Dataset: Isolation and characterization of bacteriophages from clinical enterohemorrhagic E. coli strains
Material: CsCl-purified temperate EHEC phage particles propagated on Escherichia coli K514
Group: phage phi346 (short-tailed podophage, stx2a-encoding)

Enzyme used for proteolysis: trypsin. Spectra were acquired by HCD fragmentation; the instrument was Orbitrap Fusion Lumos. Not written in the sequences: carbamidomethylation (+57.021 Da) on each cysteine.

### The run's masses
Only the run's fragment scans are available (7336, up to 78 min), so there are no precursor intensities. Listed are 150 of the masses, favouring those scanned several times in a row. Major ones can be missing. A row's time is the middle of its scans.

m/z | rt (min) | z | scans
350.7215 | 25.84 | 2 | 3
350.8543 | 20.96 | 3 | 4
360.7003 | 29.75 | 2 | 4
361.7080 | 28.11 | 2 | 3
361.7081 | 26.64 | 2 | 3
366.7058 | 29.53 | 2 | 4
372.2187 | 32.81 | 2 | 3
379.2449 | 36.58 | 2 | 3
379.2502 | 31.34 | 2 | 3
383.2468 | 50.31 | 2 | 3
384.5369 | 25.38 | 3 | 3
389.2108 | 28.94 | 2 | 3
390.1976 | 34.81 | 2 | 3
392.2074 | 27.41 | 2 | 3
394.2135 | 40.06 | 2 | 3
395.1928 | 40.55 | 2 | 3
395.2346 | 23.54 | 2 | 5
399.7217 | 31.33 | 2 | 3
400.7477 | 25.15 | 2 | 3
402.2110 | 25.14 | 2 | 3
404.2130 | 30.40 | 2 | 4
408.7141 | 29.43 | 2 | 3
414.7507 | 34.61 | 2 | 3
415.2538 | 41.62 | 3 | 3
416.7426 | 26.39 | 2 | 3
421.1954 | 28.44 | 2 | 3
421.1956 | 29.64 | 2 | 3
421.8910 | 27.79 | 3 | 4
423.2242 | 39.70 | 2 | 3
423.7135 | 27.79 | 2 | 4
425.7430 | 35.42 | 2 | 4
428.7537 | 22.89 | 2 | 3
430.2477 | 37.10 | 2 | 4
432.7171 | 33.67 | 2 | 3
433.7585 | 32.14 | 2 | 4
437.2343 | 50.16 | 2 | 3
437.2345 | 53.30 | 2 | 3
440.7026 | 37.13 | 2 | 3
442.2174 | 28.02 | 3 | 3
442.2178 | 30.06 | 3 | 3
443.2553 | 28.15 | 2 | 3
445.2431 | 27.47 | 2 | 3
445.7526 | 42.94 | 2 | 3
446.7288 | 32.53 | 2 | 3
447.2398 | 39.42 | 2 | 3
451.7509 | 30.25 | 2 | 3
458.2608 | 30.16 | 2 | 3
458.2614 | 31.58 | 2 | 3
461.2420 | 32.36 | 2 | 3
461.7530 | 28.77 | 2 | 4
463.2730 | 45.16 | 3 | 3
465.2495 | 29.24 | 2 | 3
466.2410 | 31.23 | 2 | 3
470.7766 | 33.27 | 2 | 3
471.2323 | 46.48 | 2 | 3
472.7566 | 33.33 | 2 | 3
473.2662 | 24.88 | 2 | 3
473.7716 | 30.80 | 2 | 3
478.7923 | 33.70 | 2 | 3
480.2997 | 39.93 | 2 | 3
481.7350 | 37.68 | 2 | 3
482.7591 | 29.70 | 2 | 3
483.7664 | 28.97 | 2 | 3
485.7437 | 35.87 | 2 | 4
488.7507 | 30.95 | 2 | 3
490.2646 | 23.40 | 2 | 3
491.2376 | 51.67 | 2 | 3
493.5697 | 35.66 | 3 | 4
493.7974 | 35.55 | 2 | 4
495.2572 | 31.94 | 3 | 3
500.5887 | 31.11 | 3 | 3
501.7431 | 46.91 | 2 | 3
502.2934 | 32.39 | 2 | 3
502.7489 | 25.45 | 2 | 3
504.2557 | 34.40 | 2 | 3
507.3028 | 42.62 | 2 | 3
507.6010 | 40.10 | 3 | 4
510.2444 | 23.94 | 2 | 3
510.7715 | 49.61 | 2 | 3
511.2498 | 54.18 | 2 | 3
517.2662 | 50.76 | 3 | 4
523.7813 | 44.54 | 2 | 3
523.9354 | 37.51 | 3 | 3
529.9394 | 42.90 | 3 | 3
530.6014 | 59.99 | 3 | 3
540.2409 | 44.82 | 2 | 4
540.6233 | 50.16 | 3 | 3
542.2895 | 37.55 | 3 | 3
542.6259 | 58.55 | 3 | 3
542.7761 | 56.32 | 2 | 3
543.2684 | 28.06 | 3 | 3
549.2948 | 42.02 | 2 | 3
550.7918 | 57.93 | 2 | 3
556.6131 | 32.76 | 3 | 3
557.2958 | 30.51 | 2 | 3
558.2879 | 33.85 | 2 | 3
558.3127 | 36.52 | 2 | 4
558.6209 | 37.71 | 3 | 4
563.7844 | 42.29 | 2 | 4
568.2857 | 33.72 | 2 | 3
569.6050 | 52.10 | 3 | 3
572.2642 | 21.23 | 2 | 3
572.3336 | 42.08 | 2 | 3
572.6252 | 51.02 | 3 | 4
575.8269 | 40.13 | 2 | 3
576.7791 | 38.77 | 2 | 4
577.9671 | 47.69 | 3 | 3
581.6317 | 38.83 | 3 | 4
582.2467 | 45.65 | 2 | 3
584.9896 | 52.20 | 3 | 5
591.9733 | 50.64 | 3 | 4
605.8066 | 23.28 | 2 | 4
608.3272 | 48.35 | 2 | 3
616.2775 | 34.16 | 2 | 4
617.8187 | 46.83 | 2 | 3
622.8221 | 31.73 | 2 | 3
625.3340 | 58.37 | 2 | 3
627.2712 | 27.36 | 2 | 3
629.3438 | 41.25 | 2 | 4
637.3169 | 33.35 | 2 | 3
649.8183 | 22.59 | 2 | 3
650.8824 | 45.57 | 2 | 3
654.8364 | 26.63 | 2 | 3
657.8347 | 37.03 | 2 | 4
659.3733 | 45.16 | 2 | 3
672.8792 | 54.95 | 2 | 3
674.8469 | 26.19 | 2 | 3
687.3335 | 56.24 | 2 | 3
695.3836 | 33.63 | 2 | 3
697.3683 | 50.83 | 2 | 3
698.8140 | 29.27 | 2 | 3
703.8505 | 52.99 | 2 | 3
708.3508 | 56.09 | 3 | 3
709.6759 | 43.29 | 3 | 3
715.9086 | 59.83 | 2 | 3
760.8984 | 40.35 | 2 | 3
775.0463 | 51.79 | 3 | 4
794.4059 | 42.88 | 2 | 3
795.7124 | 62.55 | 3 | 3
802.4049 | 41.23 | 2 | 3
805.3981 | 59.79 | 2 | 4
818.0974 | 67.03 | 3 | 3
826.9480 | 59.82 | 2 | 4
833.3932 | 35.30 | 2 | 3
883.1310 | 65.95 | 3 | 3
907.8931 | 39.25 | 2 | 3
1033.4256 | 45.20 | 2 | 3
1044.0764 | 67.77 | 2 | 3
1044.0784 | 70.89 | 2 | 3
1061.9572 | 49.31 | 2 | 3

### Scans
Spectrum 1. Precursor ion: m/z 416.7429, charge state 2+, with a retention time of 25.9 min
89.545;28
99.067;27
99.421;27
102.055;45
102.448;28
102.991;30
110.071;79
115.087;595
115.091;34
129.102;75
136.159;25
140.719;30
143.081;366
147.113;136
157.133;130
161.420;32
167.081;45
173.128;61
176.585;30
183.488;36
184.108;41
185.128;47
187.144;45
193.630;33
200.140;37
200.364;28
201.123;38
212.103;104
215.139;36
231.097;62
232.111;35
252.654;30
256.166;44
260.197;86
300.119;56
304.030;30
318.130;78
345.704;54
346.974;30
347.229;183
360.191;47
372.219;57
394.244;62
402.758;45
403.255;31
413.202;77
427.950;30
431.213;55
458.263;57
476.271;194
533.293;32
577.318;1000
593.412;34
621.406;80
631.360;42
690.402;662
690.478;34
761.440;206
Assignment: AAITESLK
Confidence in the match: 0.99
Identified fragments: 102.055 is imm. E; 115.087 is a(2); 129.102 is y(1)-18; 143.081 is b(2); 147.113 is y(1); 157.133 is AI-28 internal; 173.128 is SL-28 internal; 185.128 is AI internal; 187.144 is IT-28 internal; 201.123 is SL internal; 215.139 is IT internal; 231.097 is TE internal; 256.166 is b(3); 260.197 is y(2); 300.119 is TES-18 internal; 318.130 is TES internal; 345.704 is y(6)(2+); 347.229 is y(3); 372.219 is y(7)-18(2+); 431.213 is ITES internal; 458.263 is y(4)-18; 476.271 is y(4); 577.318 is y(5); 690.402 is y(6); 761.440 is y(7)

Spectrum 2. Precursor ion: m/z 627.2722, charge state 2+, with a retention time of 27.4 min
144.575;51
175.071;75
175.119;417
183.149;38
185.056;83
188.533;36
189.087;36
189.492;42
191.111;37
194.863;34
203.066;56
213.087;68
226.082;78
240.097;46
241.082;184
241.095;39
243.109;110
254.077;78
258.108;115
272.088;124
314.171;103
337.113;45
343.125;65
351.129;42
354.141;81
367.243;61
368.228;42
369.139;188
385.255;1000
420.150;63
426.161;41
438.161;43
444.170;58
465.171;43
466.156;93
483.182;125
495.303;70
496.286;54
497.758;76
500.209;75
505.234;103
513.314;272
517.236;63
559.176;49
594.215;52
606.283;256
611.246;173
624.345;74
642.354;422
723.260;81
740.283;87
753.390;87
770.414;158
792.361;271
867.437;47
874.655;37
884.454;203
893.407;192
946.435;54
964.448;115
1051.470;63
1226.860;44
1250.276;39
Assignment: DSSATWTSQDR
Confidence in the match: 0.99
Identified fragments: 175.071 is a(2); 175.119 is y(1); 185.056 is b(2)-18; 203.066 is b(2); 272.088 is b(3)-18; 343.125 is b(4)-18; 444.170 is b(5)-18; 505.234 is y(4); 517.236 is y(9)-18(2+); 606.283 is y(5); 792.361 is y(6); 893.407 is y(7); 946.435 is y(8)-18; 964.448 is y(8); 1051.470 is y(9)

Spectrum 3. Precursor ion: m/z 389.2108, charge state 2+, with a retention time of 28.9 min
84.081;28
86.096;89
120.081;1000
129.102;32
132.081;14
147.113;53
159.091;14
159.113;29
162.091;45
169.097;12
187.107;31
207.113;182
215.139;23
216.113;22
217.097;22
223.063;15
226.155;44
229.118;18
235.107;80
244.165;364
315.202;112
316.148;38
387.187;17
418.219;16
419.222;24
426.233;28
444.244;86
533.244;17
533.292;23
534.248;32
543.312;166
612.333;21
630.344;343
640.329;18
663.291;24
Assignment: FSVEAPK
Confidence in the match: 0.99
Identified fragments: 84.081 is imm. K-17; 120.081 is imm. F; 129.102 is y(1)-18; 147.113 is y(1); 159.113 is SV-28 internal; 169.097 is AP internal; 187.107 is SV internal; 207.113 is a(2); 217.097 is b(2)-18; 226.155 is y(2)-18; 229.118 is VE internal; 235.107 is b(2); 244.165 is y(2); 315.202 is y(3); 316.148 is SVE internal; 387.187 is SVEA internal; 426.233 is y(4)-18; 444.244 is y(4); 543.312 is y(5); 612.333 is y(6)-18; 630.344 is y(6)

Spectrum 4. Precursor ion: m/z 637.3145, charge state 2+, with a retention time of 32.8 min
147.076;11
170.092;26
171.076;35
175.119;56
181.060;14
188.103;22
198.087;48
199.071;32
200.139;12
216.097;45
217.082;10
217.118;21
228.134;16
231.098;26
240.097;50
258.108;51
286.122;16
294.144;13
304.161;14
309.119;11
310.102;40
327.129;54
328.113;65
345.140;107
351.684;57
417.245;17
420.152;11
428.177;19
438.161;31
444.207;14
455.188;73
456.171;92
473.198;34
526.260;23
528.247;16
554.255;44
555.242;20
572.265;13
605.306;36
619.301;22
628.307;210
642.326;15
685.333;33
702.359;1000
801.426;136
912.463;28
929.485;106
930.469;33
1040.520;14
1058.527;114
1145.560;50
Assignment: QSEQVPGMIER
Confidence in the match: 0.99
Identified fragments: 175.119 is y(1); 188.103 is a(2); 198.087 is b(2)-18; 199.071 is b(2)-17; 200.139 is QV-28 internal; 216.097 is b(2); 217.082 is SE internal; 228.134 is QV internal; 240.097 is EQ-18 internal; 258.108 is EQ internal; 286.122 is PGM internal; 304.161 is y(2); 327.129 is b(3)-18; 328.113 is b(3)-17; 345.140 is b(3); 351.684 is y(6)(2+); 417.245 is y(3); 444.207 is SEQV internal; 455.188 is b(4)-18; 456.171 is b(4)-17; 473.198 is b(4); 528.247 is PGMIE internal; 554.255 is b(5)-18; 555.242 is b(5)-17; 572.265 is b(5); 605.306 is y(5); 628.307 is precursor-18(2+); 685.333 is y(6)-17; 702.359 is y(6); 801.426 is y(7); 912.463 is y(8)-17; 929.485 is y(8); 1040.520 is y(9)-18; 1058.527 is y(9); 1145.560 is y(10)

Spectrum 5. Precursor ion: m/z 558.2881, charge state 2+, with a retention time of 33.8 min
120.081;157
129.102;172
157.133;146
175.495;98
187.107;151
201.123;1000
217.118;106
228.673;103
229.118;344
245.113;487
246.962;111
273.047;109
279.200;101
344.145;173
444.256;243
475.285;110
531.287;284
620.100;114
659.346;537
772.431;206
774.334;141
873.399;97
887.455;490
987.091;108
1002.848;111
Assignment: DIDIQSPTAR
Confidence in the match: 0.99
Identified fragments: 201.123 is a(2); 229.118 is b(2); 344.145 is b(3); 444.256 is y(4); 531.287 is y(5); 659.346 is y(6); 772.431 is y(7); 887.455 is y(8)

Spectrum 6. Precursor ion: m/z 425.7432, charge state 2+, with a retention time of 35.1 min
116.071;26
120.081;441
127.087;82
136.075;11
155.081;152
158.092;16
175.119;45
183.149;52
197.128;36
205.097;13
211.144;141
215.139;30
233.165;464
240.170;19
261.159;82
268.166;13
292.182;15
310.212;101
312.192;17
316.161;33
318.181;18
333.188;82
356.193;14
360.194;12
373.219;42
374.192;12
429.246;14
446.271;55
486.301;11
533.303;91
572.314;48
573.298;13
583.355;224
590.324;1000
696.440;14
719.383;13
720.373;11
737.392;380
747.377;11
Assignment: LFGSIGTR
Confidence in the match: 0.99
Identified fragments: 120.081 is imm. F; 158.092 is y(1)-17; 175.119 is y(1); 205.097 is FG internal; 233.165 is a(2); 261.159 is b(2); 316.161 is y(3)-17; 318.181 is b(3); 333.188 is y(3); 360.194 is y(7)-18(2+); 429.246 is y(4)-17; 446.271 is y(4); 533.303 is y(5); 572.314 is y(6)-18; 573.298 is y(6)-17; 590.324 is y(6); 719.383 is y(7)-18; 720.373 is y(7)-17; 737.392 is y(7)

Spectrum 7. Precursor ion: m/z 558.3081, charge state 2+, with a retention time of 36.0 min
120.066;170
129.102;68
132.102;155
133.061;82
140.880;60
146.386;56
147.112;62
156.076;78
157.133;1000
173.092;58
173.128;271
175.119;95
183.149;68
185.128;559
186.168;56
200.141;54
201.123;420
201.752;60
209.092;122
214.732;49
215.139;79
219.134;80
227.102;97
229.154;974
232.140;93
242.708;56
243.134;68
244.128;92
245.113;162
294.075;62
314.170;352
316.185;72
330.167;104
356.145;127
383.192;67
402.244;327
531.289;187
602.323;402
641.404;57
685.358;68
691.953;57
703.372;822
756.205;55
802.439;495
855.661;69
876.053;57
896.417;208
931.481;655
Assignment: AIEVTAEGIGR
Confidence in the match: 0.99
Identified fragments: 157.133 is a(2); 173.092 is TA internal; 173.128 is VT-28 internal; 175.119 is y(1); 185.128 is b(2); 201.123 is VT internal; 215.139 is IE-28 internal; 232.140 is y(2); 243.134 is IE internal; 314.170 is b(3); 330.167 is EVT internal; 402.244 is y(4); 531.289 is y(5); 602.323 is y(6); 685.358 is y(7)-18; 703.372 is y(7); 802.439 is y(8); 931.481 is y(9)

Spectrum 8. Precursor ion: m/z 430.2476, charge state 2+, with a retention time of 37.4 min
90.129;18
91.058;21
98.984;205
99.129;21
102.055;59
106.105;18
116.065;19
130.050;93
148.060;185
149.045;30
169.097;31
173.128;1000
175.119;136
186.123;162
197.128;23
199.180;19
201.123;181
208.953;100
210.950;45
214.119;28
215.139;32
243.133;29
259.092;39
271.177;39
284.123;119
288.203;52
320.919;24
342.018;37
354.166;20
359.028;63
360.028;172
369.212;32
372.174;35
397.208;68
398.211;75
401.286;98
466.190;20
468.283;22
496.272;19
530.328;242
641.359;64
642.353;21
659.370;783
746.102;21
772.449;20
Assignment: SLEEIIR
Confidence in the match: 0.98
Identified fragments: 102.055 is imm. E; 173.128 is a(2); 175.119 is y(1); 201.123 is b(2); 215.139 is LE-28 internal; 243.133 is LE internal; 259.092 is EE internal; 271.177 is y(2)-17; 288.203 is y(2); 354.166 is LEE-18 internal; 372.174 is LEE internal; 401.286 is y(3); 530.328 is y(4); 641.359 is y(5)-18; 659.370 is y(5); 772.449 is y(6)

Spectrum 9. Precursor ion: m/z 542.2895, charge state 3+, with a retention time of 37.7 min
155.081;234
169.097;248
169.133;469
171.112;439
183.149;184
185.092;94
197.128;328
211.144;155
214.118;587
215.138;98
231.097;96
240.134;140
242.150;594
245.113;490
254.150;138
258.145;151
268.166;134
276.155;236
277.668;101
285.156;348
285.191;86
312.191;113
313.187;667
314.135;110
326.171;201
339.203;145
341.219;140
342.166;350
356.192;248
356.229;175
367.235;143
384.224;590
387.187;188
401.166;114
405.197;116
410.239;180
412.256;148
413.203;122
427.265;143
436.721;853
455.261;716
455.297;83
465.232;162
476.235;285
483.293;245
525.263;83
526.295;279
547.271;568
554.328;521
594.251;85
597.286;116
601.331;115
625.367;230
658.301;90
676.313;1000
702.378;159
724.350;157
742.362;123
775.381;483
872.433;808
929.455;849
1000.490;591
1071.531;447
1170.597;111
Assignment: AAAAVAVAAGPVEAAEEK
Confidence in the match: 0.99
Identified fragments: 155.081 is GP internal; 169.133 is PV-28 internal; 171.112 is AV internal; 197.128 is PV internal; 214.118 is b(3); 242.150 is AAV internal; 254.150 is GPV internal; 258.145 is y(2)-18; 276.155 is y(2); 285.156 is b(4); 313.187 is AAAV internal; 326.171 is PVE internal; 341.219 is AVAV internal; 356.229 is a(5); 384.224 is b(5); 387.187 is y(3)-18; 401.166 is EAAE internal; 405.197 is y(3); 427.265 is a(6); 436.721 is y(8)(2+); 455.261 is b(6); 465.232 is y(9)(2+); 476.235 is y(4); 547.271 is y(5); 554.328 is b(7); 597.286 is PVEAAE internal; 625.367 is b(8); 658.301 is y(6)-18; 676.313 is y(6); 775.381 is y(7); 872.433 is y(8); 929.455 is y(9); 1000.490 is y(10); 1071.531 is y(11); 1170.597 is y(12)

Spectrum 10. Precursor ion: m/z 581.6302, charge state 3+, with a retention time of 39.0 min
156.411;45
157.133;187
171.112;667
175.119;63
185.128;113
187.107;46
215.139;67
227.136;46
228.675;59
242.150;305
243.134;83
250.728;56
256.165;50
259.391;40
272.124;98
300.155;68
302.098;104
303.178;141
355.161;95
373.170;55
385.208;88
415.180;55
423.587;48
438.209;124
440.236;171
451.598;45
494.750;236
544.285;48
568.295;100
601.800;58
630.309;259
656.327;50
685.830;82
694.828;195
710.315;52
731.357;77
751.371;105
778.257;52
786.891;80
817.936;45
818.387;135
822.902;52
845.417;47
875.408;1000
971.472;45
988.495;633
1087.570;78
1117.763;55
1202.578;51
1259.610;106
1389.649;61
Assignment: VAALEGDVLGSYQHGAR
Confidence in the match: 0.99
Identified fragments: 157.133 is AL-28 internal; 171.112 is b(2); 175.119 is y(1); 185.128 is AL internal; 215.139 is LE-28 internal; 242.150 is b(3); 243.134 is LE internal; 256.165 is AAL internal; 272.124 is GDV internal; 300.155 is LEG internal; 302.098 is EGD internal; 303.178 is y(3); 385.208 is AALE internal; 415.180 is LEGD internal; 438.209 is y(8)(2+); 440.236 is y(4); 494.750 is y(9)(2+); 544.285 is y(10)(2+); 568.295 is y(5); 601.800 is y(11)(2+); 630.309 is y(12)(2+); 656.327 is b(7); 685.830 is y(13)-18(2+); 694.828 is y(13)(2+); 731.357 is y(6); 751.371 is y(14)(2+); 786.891 is y(15)(2+); 818.387 is y(7); 875.408 is y(8); 971.472 is y(9)-17; 988.495 is y(9); 1087.570 is y(10); 1259.610 is y(12)

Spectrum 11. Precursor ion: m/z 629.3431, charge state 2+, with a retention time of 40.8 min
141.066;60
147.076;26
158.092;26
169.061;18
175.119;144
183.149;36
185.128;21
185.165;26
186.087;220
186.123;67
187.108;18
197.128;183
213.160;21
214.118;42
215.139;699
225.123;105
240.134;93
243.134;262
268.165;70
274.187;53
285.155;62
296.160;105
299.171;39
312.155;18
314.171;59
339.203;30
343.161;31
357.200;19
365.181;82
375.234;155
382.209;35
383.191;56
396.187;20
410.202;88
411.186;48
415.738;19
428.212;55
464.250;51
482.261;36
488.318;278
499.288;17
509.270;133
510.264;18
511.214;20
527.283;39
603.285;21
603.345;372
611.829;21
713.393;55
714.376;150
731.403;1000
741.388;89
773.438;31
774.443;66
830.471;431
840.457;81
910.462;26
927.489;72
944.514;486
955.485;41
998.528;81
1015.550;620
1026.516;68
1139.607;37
Assignment: ELANVQDLTVR
Confidence in the match: 0.99
Identified fragments: 158.092 is y(1)-17; 175.119 is y(1); 185.128 is LA internal; 186.087 is AN internal; 186.123 is NV-28 internal; 214.118 is NV internal; 215.139 is a(2); 225.123 is b(2)-18; 243.134 is b(2); 274.187 is y(2); 285.155 is ANV internal; 296.160 is b(3)-18; 299.171 is LAN internal; 314.171 is b(3); 343.161 is VQD internal; 357.200 is y(6)-18(2+); 375.234 is y(3); 410.202 is b(4)-18; 411.186 is b(4)-17; 415.738 is y(7)(2+); 428.212 is b(4); 464.250 is y(8)-17(2+); 488.318 is y(4); 499.288 is a(5); 509.270 is b(5)-18; 527.283 is b(5); 603.345 is y(5); 713.393 is y(6)-18; 714.376 is y(6)-17; 731.403 is y(6); 830.471 is y(7); 927.489 is y(8)-17; 944.514 is y(8); 998.528 is y(9)-17; 1015.550 is y(9)

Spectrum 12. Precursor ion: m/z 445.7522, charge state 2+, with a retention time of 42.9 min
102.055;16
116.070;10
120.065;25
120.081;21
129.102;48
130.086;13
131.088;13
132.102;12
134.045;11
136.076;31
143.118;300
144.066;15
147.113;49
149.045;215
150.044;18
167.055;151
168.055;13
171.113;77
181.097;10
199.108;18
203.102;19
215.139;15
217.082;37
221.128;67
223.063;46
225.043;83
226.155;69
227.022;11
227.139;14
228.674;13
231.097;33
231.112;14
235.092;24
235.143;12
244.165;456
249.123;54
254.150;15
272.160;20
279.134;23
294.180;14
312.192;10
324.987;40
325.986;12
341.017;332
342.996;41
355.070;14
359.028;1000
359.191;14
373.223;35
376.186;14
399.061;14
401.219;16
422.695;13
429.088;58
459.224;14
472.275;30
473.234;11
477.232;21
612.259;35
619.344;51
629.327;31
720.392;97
Assignment: GLTFLDPK
Confidence in the match: 0.99
Identified fragments: 120.081 is imm. F; 129.102 is y(1)-18; 130.086 is y(1)-17; 143.118 is a(2); 147.113 is y(1); 171.113 is b(2); 226.155 is y(2)-18; 227.139 is y(2)-17; 244.165 is y(2); 254.150 is b(3)-18; 272.160 is b(3); 359.191 is y(3); 376.186 is FLD internal; 401.219 is b(4)-18; 472.275 is y(4); 477.232 is TFLD internal; 619.344 is y(5); 629.327 is b(6)-18; 720.392 is y(6)

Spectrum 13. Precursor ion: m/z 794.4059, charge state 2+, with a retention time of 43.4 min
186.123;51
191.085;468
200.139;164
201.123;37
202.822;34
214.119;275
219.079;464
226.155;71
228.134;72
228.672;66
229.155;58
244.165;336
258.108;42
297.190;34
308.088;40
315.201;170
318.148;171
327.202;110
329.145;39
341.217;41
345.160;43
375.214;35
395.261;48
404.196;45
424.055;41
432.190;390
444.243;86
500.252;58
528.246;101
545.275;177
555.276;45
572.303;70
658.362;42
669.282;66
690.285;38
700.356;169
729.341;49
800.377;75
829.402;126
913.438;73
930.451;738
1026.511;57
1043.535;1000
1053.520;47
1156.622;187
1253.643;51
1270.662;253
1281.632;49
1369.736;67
Assignment: SMVNILTEQQEAPK
Confidence in the match: 0.99
Identified fragments: 186.123 is VN-28 internal; 191.085 is a(2); 200.139 is NI-28 internal; 214.119 is VN internal; 219.079 is b(2); 226.155 is y(2)-18; 228.134 is NI internal; 244.165 is y(2); 258.108 is EQ internal; 297.190 is y(3)-18; 315.201 is y(3); 318.148 is b(3); 327.202 is VNI internal; 329.145 is QEA internal; 341.217 is NIL internal; 345.160 is MVN internal; 404.196 is a(4); 432.190 is b(4); 444.243 is y(4); 528.246 is b(5)-17; 545.275 is b(5); 555.276 is y(5)-17; 572.303 is y(5); 658.362 is b(6); 700.356 is y(6); 829.402 is y(7); 930.451 is y(8); 1026.511 is y(9)-17; 1043.535 is y(9); 1156.622 is y(10); 1253.643 is y(11)-17; 1270.662 is y(11); 1369.736 is y(12)

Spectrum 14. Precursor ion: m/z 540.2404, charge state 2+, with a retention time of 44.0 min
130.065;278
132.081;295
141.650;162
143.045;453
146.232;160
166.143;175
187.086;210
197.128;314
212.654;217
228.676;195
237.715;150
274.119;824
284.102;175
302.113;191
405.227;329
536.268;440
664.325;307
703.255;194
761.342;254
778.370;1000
Assignment: DWNQMMVR
Confidence in the match: 0.99
Identified fragments: 274.119 is a(2); 284.102 is b(2)-18; 302.113 is b(2); 405.227 is y(3); 536.268 is y(4); 664.325 is y(5); 761.342 is y(6)-17; 778.370 is y(6)

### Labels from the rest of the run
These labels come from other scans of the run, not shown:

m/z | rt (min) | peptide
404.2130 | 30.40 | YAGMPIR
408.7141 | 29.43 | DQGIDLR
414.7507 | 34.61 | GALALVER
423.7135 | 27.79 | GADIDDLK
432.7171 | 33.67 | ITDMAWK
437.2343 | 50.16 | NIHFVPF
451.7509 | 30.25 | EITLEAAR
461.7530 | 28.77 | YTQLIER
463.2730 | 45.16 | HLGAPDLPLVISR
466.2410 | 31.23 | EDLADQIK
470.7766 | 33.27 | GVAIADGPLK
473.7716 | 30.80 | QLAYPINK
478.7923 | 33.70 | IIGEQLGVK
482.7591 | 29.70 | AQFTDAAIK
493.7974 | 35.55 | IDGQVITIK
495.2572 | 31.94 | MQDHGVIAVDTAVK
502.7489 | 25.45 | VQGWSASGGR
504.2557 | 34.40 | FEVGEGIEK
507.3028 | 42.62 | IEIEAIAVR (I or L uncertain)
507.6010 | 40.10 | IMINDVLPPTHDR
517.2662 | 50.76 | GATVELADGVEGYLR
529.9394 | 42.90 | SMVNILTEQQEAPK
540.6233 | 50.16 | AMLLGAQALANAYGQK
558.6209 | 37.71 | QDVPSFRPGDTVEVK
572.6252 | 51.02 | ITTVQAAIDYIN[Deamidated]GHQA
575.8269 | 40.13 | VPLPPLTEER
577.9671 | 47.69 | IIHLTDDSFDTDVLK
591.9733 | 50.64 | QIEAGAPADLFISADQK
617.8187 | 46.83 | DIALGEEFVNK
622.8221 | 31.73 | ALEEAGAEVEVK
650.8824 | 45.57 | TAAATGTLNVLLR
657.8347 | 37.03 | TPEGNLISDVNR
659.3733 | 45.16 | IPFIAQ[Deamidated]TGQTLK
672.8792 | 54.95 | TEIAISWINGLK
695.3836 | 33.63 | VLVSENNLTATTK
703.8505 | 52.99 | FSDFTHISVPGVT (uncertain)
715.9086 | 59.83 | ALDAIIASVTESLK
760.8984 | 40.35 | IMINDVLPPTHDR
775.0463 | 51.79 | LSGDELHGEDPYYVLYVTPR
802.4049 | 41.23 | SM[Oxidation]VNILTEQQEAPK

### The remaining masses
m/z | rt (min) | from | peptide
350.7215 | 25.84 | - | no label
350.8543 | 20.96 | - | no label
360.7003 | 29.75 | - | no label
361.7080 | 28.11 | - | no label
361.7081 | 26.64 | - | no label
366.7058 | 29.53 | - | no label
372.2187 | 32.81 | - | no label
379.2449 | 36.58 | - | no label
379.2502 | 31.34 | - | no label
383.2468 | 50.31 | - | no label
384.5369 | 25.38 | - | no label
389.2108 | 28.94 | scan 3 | FSVEAPK
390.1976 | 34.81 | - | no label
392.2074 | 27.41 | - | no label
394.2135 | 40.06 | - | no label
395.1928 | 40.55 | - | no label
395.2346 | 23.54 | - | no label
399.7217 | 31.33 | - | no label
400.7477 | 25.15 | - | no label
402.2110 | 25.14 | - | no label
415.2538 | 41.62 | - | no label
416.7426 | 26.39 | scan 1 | AAITESLK
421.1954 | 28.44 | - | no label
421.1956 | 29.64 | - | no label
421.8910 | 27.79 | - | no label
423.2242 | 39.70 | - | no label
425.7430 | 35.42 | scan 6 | LFGSIGTR
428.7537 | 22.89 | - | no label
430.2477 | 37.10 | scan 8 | SLEEIIR
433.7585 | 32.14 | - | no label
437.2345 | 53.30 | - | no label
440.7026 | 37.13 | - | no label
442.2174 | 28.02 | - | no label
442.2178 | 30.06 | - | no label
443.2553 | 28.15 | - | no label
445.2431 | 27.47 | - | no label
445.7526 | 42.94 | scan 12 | GLTFLDPK
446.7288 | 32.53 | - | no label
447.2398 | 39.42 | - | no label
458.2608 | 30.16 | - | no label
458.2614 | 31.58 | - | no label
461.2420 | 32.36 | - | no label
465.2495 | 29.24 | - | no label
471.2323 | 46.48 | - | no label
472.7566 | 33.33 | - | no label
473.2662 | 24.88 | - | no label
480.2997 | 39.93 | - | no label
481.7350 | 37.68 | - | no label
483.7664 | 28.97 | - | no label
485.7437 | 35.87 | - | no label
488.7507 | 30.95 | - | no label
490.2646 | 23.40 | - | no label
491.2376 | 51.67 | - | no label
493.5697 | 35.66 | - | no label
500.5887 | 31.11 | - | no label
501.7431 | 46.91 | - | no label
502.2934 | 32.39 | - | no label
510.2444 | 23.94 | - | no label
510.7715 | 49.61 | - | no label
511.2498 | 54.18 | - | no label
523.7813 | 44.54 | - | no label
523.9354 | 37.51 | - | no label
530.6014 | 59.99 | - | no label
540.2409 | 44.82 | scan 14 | DWNQMMVR
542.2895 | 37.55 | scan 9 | AAAAVAVAAGPVEAAEEK
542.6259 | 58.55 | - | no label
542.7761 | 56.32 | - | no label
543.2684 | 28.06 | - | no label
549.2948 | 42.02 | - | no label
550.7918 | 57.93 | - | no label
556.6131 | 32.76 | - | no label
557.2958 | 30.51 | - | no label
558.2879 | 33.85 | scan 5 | DIDIQSPTAR
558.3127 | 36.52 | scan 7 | AIEVTAEGIGR
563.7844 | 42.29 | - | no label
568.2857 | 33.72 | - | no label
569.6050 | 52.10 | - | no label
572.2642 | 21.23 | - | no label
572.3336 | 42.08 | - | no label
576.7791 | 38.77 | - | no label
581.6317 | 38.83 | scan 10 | VAALEGDVLGSYQHGAR
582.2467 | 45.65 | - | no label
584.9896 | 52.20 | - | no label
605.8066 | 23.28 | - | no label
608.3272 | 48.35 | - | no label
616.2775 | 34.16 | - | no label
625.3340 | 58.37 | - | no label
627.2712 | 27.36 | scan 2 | DSSATWTSQDR
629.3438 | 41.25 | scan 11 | ELANVQDLTVR
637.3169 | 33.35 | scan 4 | QSEQVPGMIER
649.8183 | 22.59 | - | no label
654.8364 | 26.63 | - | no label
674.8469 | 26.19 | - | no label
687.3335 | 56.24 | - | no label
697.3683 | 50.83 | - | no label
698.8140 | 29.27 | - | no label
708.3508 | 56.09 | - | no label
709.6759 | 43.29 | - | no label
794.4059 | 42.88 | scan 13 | SMVNILTEQQEAPK
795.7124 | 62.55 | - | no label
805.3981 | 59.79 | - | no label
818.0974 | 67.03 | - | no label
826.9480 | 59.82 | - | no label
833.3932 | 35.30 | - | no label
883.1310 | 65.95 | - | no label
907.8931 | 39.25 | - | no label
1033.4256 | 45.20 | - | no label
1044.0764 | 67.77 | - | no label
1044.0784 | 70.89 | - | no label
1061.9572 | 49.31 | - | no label